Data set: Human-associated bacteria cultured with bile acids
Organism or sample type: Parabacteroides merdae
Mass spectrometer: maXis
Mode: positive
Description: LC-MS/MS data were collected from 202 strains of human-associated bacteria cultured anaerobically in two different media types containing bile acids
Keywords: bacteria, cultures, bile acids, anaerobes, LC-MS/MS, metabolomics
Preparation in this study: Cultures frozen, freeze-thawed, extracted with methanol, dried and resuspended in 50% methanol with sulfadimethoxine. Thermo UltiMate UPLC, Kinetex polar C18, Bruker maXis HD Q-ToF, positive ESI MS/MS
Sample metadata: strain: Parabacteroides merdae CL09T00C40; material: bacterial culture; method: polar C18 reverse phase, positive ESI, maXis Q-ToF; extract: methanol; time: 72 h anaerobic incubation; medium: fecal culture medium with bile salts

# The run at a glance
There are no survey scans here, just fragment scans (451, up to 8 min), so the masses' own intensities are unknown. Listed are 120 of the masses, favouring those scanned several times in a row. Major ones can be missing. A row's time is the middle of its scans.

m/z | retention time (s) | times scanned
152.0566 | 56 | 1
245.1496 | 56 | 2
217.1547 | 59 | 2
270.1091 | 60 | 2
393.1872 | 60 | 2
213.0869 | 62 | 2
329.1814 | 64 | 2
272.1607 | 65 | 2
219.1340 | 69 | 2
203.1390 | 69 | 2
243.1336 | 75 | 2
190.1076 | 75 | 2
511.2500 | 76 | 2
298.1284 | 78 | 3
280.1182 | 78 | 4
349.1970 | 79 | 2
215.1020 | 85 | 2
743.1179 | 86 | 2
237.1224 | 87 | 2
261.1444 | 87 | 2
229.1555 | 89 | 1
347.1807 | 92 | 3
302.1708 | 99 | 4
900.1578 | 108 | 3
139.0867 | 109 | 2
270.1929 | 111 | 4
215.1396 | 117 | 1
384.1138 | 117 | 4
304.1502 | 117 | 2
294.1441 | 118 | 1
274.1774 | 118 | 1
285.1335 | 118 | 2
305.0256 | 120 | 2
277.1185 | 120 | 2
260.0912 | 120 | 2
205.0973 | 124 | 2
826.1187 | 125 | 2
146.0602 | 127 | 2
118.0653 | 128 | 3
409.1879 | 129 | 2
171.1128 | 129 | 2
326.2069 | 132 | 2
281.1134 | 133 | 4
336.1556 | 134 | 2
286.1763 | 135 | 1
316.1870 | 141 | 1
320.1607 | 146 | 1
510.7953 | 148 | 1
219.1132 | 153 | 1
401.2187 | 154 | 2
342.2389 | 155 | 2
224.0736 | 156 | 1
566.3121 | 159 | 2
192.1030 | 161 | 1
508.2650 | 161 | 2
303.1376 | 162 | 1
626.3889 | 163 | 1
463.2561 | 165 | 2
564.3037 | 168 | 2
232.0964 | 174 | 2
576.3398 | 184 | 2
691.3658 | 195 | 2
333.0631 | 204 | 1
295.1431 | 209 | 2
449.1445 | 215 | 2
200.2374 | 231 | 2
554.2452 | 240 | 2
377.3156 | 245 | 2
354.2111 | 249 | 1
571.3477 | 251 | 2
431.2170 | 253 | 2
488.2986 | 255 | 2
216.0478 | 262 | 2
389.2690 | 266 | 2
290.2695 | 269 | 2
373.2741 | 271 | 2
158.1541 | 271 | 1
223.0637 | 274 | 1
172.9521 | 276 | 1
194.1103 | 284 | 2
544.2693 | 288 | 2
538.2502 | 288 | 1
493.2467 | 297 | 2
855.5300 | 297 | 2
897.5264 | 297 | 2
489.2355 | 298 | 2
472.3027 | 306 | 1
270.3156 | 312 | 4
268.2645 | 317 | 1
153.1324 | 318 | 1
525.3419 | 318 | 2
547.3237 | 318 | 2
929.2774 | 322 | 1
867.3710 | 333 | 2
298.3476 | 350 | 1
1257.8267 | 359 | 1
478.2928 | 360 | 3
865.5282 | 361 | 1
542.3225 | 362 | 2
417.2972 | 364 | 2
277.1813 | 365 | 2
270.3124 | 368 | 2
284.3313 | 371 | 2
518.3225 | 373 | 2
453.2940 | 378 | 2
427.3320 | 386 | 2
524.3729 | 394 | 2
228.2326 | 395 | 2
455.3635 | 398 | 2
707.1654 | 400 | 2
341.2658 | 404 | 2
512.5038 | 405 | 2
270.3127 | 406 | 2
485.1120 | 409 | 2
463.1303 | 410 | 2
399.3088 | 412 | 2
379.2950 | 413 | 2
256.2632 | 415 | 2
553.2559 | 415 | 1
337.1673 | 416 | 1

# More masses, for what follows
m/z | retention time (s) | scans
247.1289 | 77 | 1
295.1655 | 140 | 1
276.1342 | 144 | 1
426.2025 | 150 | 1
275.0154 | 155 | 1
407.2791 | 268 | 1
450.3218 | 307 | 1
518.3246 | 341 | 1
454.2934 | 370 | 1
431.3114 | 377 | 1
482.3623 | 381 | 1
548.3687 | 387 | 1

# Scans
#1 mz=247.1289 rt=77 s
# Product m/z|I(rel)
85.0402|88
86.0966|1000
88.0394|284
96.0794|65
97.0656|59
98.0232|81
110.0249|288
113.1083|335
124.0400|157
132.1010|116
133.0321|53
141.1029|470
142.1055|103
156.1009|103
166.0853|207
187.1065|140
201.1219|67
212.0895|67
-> [M+H]+ of C10H18N2O5; a weak lead is aspartylleucine, CC(C)CC(NC(=O)C(N)CC(=O)O)C(=O)O or something close to it. Likely class: Carboxylic acids and derivatives.
Peak formulas, by exact mass: 85.0402 C3H5N2O+; 86.0966 C5H12N+; 88.0394 C3H6NO2+; 97.0656 C6H9O+; 98.0232 C4H4NO2+; 113.1083 C6H13N2+; 124.0400 C6H6NO2+; 132.1010 C6H14NO2+; 141.1029 C7H13N2O+

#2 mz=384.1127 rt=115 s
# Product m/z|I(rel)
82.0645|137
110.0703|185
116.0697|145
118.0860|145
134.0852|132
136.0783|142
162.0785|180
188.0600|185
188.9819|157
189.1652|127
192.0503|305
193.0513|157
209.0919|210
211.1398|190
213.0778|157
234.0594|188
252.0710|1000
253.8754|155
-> [M+H]+ of C14H17N5O8; a weak lead is S-N6-succinyladenosine, O=C(O)CC(Nc1ncnc2c1ncn2C1OC(CO)C(O)C1O)C(=O)O or something close to it. This scan alone may not settle the call.
Peak formulas, by exact mass: 82.0645 C5H8N+; 118.0860 C5H12NO2+; 162.0785 C9H10N2O+•; 192.0503 C6H10NO6+; 209.0919 C10H13N2O3+; 213.0778 C11H9N4O+; 234.0594 C6H10N4O6+•; 252.0710 C8H14NO8+
Candidates for C14H17N5O8 [M+H]+, with the chance of each: S-N6-succinyladenosine, O=C(O)CC(Nc1ncnc2c1ncn2C1OC(CO)C(O)C1O)C(=O)O: 42%; something else: 58%

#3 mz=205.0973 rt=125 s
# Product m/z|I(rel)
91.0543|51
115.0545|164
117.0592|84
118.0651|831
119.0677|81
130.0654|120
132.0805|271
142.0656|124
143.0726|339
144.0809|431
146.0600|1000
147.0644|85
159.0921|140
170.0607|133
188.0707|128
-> Tryptophan, C11H12N2O2, [M+H]+, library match (level 2). SMILES NC(Cc1c[nH]c2ccccc12)C(=O)O. Class: Organoheterocyclic compounds / Indoles and derivatives.
Peak formulas, by exact mass: 91.0543 C7H7+; 115.0545 C9H7+; 118.0651 C8H8N+ (*c1c[nH]c2ccccc12); 130.0654 C9H8N+ indolylmethyl (quinolinium); 132.0805 C9H10N+ (*Cc1c[nH]c2ccccc12); 142.0656 C10H8N+; 143.0726 C10H9N+•; 144.0809 C10H10N+; 146.0600 C9H8NO+; 159.0921 C10H11N2+ tryptophan immonium; 170.0607 C11H8NO+; 188.0707 C11H10NO2+

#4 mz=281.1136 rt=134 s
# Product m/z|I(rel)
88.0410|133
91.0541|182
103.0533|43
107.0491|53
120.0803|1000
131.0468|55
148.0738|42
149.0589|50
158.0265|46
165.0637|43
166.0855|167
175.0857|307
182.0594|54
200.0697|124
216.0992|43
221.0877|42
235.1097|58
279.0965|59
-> Tentative: Asp-Phe (C13H16N2O5, [M+H]+), NC(CC(=O)O)C(O)=NC(Cc1ccccc1)C(=O)O, or a close isomer. Compound class: Organic acids and derivatives > Carboxylic acids and derivatives.
Peak formulas, by exact mass: 91.0541 C7H7+; 103.0533 C8H7+; 107.0491 C7H7O+; 120.0803 C8H10N+; 149.0589 C9H9O2+; 166.0855 C9H12NO2+; 175.0857 C10H11N2O+; 182.0594 C12H8NO+; 200.0697 C12H10NO2+

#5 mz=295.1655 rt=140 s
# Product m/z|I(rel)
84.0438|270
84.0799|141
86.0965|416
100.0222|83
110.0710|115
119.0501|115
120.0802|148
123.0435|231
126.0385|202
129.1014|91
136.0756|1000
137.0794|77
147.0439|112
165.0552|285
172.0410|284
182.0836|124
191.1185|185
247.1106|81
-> [M+H]+ of C15H22N2O4; a weak lead is H-Leu-Tyr-OH, CC(C)CC(N)C(=O)NC(Cc1ccc(O)cc1)C(=O)O or something close to it. Likely class: Carboxylic acids and derivatives.
Peak formulas, by exact mass: 84.0438 C4H6NO+; 84.0799 C5H10N+; 86.0965 C5H12N+; 119.0501 C8H7O+; 120.0802 C8H10N+; 123.0435 C7H7O2+; 129.1014 C6H13N2O+; 136.0756 C8H10NO+; 147.0439 C9H7O2+; 165.0552 C9H9O3+; 182.0836 C12H10N2+•; 191.1185 C11H15N2O+

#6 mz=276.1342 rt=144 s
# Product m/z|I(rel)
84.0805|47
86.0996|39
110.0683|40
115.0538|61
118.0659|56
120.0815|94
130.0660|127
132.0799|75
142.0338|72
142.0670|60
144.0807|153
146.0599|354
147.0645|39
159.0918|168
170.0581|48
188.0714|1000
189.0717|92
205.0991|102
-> [M+H]+ of C14H17N3O3; a weak lead is Alanyl-tryptophan, CC(N)C(=O)NC(Cc1c[nH]c2ccccc12)C(=O)O or something close to it. Likely class: Carboxylic acids and derivatives.
Peak formulas, by exact mass: 84.0805 C5H10N+; 115.0538 C9H7+; 118.0659 C8H8N+; 120.0815 C8H10N+; 130.0660 C9H8N+; 132.0799 C9H10N+; 144.0807 C10H10N+; 146.0599 C9H8NO+; 159.0918 C10H11N2+; 188.0714 C11H10NO2+

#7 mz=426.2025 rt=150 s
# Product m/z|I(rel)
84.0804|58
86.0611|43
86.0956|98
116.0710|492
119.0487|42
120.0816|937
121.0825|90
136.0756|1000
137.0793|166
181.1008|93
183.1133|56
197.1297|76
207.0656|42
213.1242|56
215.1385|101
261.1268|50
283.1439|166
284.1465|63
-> Likely Phe-Tyr-Pro, NC(Cc1ccccc1)C(=O)NC(Cc1ccc(O)cc1)C(=O)N1CCCC1C(=O)O or a close isomer (C23H27N3O5, [M+H]+). Likely class: Carboxylic acids and derivatives.
Peak formulas, by exact mass: 84.0804 C5H10N+; 86.0956 C5H12N+; 116.0710 C5H10NO2+; 119.0487 C8H7O+; 120.0816 C8H10N+; 136.0756 C8H10NO+; 181.1008 C14H13+; 183.1133 C9H15N2O2+; 197.1297 C10H17N2O2+; 207.0656 C11H11O4+; 213.1242 C10H17N2O3+; 215.1385 C10H19N2O3+; 261.1268 C19H17O+; 283.1439 C17H19N2O2+

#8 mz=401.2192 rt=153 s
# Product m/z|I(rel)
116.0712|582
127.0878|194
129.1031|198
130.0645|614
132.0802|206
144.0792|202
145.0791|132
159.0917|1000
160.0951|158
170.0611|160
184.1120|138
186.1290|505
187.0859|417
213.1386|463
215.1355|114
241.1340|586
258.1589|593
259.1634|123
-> Likely CC(C)C(NC(=O)C(N)Cc1c[nH]c2ccccc12)C(=O)N1CCCC1C(=O)O or a close isomer (C21H28N4O4, [M+H]+). Likely class: Carboxylic acids and derivatives.
Peak formulas, by exact mass: 116.0712 C5H10NO2+; 129.1031 C6H13N2O+; 130.0645 C9H8N+; 132.0802 C9H10N+; 159.0917 C10H11N2+; 170.0611 C11H8NO+; 184.1120 C13H14N+; 187.0859 C11H11N2O+; 213.1386 C14H17N2+; 241.1340 C15H17N2O+; 258.1589 C15H20N3O+

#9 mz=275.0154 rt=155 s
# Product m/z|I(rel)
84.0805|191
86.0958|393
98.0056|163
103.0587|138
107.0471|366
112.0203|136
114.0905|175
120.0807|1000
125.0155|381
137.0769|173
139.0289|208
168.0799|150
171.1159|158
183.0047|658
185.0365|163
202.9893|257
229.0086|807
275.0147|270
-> Likely Cc1cc(SCC(=O)O)nc(SCC(=O)O)n1 (C9H10N2O4S2, [M+H]+).

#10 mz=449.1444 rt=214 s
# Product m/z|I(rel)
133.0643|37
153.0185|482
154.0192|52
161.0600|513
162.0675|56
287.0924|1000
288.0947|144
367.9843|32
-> Likely Isosakuranin, COc1ccc(C2CC(=O)c3c(O)cc(OC4OC(CO)C(O)C(O)C4O)cc3O2)cc1 or a close isomer (C22H24O10, [M+H]+). Likely class: Flavonoids.
Peak formulas, by exact mass: 153.0185 C7H5O4+; 161.0600 C10H9O2+; 287.0924 C16H15O5+
Candidates for C22H24O10 [M+H]+, with the chance of each: Isosakuranin, COc1ccc(C2CC(=O)c3c(O)cc(OC4OC(CO)C(O)C(O)C4O)cc3O2)cc1: 10%; something else: 90%

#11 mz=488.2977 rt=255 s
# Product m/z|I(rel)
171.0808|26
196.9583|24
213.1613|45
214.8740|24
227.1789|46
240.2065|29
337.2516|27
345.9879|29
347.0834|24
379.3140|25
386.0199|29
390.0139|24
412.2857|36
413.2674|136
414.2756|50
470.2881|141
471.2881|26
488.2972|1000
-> [M+Na]+ of C26H43NO6; a weak lead is glycocholic acid, CC(CCC(=O)NCC(=O)O)C1CCC2C3C(O)CC4CC(O)CCC4(C)C3CC(O)C12C or something close to it.

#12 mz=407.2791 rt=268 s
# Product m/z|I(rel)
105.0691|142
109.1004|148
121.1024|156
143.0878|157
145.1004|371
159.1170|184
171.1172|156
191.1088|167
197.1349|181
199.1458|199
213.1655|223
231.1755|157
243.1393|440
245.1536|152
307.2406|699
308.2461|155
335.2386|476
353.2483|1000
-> [M+H]+ of C24H38O5. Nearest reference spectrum 3-alpha-7-beta-12-keto, CC(CCC(=O)O)C1CCC2C3C(O)CC4CC(O)CCC4(C)C3CC(=O)C12C; the fit is partial, so an isomer is as likely. Compound class: Lipids and lipid-like molecules / Steroids and steroid derivatives.
Peak formulas, by exact mass: 105.0691 C8H9+; 109.1004 C8H13+; 145.1004 C11H13+; 159.1170 C12H15+; 171.1172 C13H15+; 231.1755 C16H23O+; 245.1536 C16H21O2+; 307.2406 C23H31+; 335.2386 C24H31O+; 353.2483 C24H33O2+

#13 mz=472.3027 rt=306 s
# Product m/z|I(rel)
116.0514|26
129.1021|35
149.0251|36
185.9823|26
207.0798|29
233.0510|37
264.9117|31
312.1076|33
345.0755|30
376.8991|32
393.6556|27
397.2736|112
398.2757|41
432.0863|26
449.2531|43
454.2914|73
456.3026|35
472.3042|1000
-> [M+Na]+ of C26H43NO5; a weak lead is glycodeoxycholic acid, CC(CCC(=O)NCC(=O)O)C1CCC2C3CCC4CC(O)CCC4(C)C3CC(O)C12C or something close to it.

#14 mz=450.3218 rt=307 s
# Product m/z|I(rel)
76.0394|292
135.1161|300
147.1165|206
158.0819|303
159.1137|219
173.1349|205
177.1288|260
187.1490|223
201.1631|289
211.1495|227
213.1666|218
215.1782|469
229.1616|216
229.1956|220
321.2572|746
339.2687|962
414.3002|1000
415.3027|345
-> Elutes with scan 13, and together they fit one molecule, C26H43NO5, as [M+Na]+ there and [M+H]+ here. Without that clue: Likely Glycoursodeoxycholic acid, CC(CCC(=O)NCC(=O)O)C1CCC2C3C(O)CC4CC(O)CCC4(C)C3CCC12C (C26H43NO5, [M+H]+). Likely class: Steroids and steroid derivatives.
Peak formulas, by exact mass: 76.0394 C2H6NO2+; 135.1161 C10H15+; 147.1165 C11H15+; 158.0819 C7H12NO3+ (*C(C)CCC(=O)NCC(=O)O); 187.1490 C14H19+; 201.1631 C15H21+; 211.1495 C16H19+; 229.1956 C17H25+; 321.2572 C24H33+; 339.2687 C24H35O+; 414.3002 C26H40NO3+
Candidates for C26H43NO5 [M+H]+, with the chance of each: Glycoursodeoxycholic acid, CC(CCC(=O)NCC(=O)O)C1CCC2C3C(O)CC4CC(O)CCC4(C)C3CCC12C: 81%; glycodeoxycholic acid, CC(CCC(=O)NCC(=O)O)C1CCC2C3CCC4CC(O)CCC4(C)C3CC(O)C12C: 3%; something else: 16%

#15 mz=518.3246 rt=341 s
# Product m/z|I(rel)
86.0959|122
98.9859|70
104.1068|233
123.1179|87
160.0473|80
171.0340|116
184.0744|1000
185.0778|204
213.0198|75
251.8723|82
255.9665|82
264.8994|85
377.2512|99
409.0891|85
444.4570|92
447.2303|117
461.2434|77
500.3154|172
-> [M+H]+ of LPC 18:3, C26H48NO7P (rule-based lipid annotation).
Peak formulas, by exact mass: 86.0959 C5H12N+; 104.1068 C5H14NO+; 184.0744 C5H15NO4P+; 500.3154 C26H47NO6P+

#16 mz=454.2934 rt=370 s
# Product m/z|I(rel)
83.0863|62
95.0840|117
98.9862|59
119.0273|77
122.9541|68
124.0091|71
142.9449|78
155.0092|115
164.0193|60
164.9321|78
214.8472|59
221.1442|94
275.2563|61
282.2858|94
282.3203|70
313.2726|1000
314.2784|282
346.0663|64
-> [M+H]+ of LPE 16:0, C21H44NO7P (rule-based lipid annotation).
Peak formulas, by exact mass: 83.0863 C6H11+; 313.2726 C19H37O3+

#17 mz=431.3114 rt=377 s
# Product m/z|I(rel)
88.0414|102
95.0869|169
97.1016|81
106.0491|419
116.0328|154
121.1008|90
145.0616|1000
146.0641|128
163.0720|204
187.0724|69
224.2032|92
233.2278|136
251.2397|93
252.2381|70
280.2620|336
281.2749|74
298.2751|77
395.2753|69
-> [M+H]+ of C22H42N2O6; a weak lead is N-3-hydroxy-13-methyl-hexadecanoyl glycyl-serine, CC(C)CCCCCCCCCCCC(O)CC(=O)NCC(=O)NC(CO)C(=O)O or something close to it. Likely class: Carboxylic acids and derivatives.
Peak formulas, by exact mass: 97.1016 C7H13+; 106.0491 C3H8NO3+; 121.1008 C9H13+; 145.0616 C5H9N2O3+; 163.0720 C5H11N2O4+; 187.0724 C7H11N2O4+; 233.2278 C17H29+; 280.2620 C18H34NO+; 298.2751 C18H36NO2+

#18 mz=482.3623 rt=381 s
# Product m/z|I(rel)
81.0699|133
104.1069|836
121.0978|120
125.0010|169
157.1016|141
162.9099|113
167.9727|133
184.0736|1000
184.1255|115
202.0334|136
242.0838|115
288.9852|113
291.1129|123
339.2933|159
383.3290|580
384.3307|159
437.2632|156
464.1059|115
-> Probably LPC O-16:0, C24H52NO6P, as [M+H]+. This scan alone may not settle the call.
Peak formulas, by exact mass: 81.0699 C6H9+; 104.1069 C5H14NO+; 157.1016 C12H13+; 184.0736 C5H15NO4P+

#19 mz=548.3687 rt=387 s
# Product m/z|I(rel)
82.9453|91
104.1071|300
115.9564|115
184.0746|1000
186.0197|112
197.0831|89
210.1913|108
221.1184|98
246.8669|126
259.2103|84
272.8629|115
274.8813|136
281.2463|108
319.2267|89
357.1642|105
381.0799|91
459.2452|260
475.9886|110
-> [M+H]+ of LPC 20:2, C28H54NO7P (rule-based lipid annotation).
Peak formulas, by exact mass: 104.1071 C5H14NO+; 221.1184 C13H17O3+; 281.2463 C18H33O2+

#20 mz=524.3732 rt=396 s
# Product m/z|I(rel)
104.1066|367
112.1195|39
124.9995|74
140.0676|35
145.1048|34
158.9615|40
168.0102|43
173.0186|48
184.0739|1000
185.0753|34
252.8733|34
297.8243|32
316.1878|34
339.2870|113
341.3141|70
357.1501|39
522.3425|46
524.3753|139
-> [M+H]+ of LPC 18:0, C26H54NO7P (rule-based lipid annotation).
Peak formulas, by exact mass: 104.1066 C5H14NO+; 124.9995 C2H6O4P+; 184.0739 C5H15NO4P+; 524.3753 precursor

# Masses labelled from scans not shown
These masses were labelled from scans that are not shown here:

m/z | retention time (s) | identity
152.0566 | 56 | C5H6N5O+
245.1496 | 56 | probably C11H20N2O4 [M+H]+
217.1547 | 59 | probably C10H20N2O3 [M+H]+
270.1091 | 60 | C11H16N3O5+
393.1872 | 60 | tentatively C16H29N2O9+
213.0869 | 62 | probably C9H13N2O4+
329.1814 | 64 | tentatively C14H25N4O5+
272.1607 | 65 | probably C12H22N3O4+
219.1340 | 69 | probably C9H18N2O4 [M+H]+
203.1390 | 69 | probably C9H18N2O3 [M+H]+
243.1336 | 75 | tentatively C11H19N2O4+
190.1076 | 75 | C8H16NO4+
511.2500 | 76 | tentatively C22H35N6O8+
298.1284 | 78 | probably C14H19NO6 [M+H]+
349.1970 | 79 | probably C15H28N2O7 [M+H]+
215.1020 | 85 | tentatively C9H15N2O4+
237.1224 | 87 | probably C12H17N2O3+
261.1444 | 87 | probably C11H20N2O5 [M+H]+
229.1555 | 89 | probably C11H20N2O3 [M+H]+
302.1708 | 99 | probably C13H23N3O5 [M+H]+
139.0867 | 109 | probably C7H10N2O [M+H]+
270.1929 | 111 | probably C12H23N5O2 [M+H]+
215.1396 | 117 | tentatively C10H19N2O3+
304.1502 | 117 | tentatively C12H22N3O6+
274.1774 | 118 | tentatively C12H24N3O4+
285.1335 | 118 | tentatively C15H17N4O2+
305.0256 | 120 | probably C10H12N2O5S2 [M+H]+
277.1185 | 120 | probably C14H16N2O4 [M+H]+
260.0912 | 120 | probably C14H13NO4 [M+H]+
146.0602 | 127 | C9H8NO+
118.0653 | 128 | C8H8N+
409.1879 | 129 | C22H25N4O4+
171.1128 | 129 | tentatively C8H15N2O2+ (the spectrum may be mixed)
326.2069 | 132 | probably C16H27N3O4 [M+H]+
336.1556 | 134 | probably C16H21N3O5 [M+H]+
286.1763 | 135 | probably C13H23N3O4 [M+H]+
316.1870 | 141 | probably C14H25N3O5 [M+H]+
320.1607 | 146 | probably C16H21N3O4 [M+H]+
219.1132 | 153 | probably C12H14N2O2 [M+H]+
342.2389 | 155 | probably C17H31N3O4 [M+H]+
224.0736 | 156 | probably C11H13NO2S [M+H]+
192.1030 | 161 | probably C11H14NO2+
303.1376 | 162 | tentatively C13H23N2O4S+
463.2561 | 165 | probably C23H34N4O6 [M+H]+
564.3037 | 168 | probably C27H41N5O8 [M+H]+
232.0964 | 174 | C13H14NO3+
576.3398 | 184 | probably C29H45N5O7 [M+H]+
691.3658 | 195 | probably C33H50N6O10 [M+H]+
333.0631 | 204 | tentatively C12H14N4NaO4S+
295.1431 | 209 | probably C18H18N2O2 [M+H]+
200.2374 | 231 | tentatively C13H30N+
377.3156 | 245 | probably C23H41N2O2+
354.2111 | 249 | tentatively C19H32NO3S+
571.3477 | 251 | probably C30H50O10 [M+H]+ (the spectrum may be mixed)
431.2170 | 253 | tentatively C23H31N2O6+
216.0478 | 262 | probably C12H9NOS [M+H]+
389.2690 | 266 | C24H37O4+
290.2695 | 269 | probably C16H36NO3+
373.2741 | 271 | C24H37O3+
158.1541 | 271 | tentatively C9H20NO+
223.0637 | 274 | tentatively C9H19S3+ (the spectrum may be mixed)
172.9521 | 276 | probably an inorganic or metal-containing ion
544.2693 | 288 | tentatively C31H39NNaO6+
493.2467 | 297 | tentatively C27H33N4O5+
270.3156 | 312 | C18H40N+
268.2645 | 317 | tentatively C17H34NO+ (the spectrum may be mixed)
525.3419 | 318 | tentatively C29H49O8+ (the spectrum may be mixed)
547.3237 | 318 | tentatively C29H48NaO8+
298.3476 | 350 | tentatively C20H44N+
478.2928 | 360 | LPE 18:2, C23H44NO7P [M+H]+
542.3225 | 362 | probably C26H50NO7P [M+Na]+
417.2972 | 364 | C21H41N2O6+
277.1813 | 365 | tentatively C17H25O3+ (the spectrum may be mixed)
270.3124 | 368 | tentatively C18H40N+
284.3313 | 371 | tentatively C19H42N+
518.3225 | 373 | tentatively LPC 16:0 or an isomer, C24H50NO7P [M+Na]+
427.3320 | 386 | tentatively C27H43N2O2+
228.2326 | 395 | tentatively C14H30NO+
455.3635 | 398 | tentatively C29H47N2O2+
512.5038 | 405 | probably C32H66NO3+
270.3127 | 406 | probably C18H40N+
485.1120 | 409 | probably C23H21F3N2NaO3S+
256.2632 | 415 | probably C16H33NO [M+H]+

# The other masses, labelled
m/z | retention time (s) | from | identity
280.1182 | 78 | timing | probably [M+H-H2O]+ of the molecule that gives 298.1284 (C14H19NO6)
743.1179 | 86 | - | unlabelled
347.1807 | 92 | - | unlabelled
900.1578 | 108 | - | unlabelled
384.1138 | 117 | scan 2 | tentatively S-N6-succinyladenosine or an isomer, C14H17N5O8 [M+H]+
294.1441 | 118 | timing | probably [M+NH4]+ of the molecule that gives 277.1185 (C14H16N2O4)
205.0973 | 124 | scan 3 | putatively Tryptophan, C11H12N2O2 [M+H]+
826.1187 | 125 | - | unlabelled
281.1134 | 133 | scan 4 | tentatively Asp-Phe or an isomer, C13H16N2O5 [M+H]+
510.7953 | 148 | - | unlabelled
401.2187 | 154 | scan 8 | likely CC(C)C(NC(=O)C(N)Cc1c[nH]c2ccccc12)C(=O)N1CCCC1C(=O)O or an isomer, C21H28N4O4 [M+H]+
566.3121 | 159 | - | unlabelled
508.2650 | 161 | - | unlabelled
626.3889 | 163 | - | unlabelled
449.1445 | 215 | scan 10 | likely Isosakuranin or an isomer, C22H24O10 [M+H]+
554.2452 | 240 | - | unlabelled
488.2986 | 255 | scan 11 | tentatively glycocholic acid or an isomer, C26H43NO6 [M+Na]+
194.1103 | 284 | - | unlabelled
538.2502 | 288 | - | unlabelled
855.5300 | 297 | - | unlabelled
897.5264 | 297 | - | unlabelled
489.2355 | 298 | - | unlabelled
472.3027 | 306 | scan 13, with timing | tentatively glycodeoxycholic acid or an isomer, C26H43NO5 [M+Na]+, though it may just be [M+Na]+ of the molecule that gives 450.3218 (likely Glycoursodeoxycholic acid)
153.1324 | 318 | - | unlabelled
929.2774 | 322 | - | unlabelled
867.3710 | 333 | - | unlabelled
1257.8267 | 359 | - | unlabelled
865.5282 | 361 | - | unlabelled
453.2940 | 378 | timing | probably [M+Na]+ of the molecule that gives 431.3114 (C22H42N2O6)
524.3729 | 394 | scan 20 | LPC 18:0, C26H54NO7P [M+H]+
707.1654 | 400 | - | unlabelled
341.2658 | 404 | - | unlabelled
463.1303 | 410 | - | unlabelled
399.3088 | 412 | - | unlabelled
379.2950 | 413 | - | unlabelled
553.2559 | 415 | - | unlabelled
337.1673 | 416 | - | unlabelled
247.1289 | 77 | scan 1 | tentatively aspartylleucine or an isomer, C10H18N2O5 [M+H]+
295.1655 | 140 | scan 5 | tentatively H-Leu-Tyr-OH or an isomer, C15H22N2O4 [M+H]+
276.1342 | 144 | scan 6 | tentatively Alanyl-tryptophan or an isomer, C14H17N3O3 [M+H]+
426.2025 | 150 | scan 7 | likely Phe-Tyr-Pro or an isomer, C23H27N3O5 [M+H]+
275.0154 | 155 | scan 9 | likely Cc1cc(SCC(=O)O)nc(SCC(=O)O)n1, C9H10N2O4S2 [M+H]+
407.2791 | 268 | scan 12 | tentatively 3-alpha-7-beta-12-keto or an isomer, C24H38O5 [M+H]+
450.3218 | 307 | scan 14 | likely Glycoursodeoxycholic acid, C26H43NO5 [M+H]+
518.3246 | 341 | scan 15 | LPC 18:3, C26H48NO7P [M+H]+
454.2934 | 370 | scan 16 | LPE 16:0, C21H44NO7P [M+H]+
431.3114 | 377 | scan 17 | tentatively N-3-hydroxy-13-methyl-hexadecanoyl glycyl-serine or an isomer, C22H42N2O6 [M+H]+
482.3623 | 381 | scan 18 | likely LPC O-16:0, C24H52NO6P [M+H]+
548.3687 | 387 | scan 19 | LPC 20:2, C28H54NO7P [M+H]+

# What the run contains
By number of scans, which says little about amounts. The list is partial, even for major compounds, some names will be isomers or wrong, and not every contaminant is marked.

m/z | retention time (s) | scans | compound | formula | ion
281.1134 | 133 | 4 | tentatively Asp-Phe or an isomer | C13H16N2O5 | [M+H]+
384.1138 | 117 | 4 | tentatively S-N6-succinyladenosine or an isomer | C14H17N5O8 | [M+H]+
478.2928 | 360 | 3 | LPE 18:2 | C23H44NO7P | [M+H]+
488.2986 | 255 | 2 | tentatively glycocholic acid or an isomer | C26H43NO6 | [M+Na]+
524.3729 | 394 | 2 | LPC 18:0 | C26H54NO7P | [M+H]+
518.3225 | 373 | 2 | tentatively LPC 16:0 or an isomer | C24H50NO7P | [M+Na]+
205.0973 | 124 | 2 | putatively Tryptophan | C11H12N2O2 | [M+H]+
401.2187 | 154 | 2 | likely CC(C)C(NC(=O)C(N)Cc1c[nH]c2ccccc12)C(=O)N1CCCC1C(=O)O or an isomer | C21H28N4O4 | [M+H]+
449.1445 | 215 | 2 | likely Isosakuranin or an isomer | C22H24O10 | [M+H]+
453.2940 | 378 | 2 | tentatively N-3-hydroxy-13-methyl-hexadecanoyl glycyl-serine or an isomer | C22H42N2O6 | probably [M+Na]+
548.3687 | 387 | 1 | LPC 20:2 | C28H54NO7P | [M+H]+
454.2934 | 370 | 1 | LPE 16:0 | C21H44NO7P | [M+H]+
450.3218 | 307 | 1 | likely Glycoursodeoxycholic acid | C26H43NO5 | [M+H]+
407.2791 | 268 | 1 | tentatively 3-alpha-7-beta-12-keto or an isomer | C24H38O5 | [M+H]+
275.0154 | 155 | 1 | likely Cc1cc(SCC(=O)O)nc(SCC(=O)O)n1 | C9H10N2O4S2 | [M+H]+
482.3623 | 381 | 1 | likely LPC O-16:0 | C24H52NO6P | [M+H]+
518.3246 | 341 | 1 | LPC 18:3 | C26H48NO7P | [M+H]+
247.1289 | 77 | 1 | tentatively aspartylleucine or an isomer | C10H18N2O5 | [M+H]+
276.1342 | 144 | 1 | tentatively Alanyl-tryptophan or an isomer | C14H17N3O3 | [M+H]+
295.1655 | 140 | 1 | tentatively H-Leu-Tyr-OH or an isomer | C15H22N2O4 | [M+H]+
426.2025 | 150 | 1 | likely Phe-Tyr-Pro or an isomer | C23H27N3O5 | [M+H]+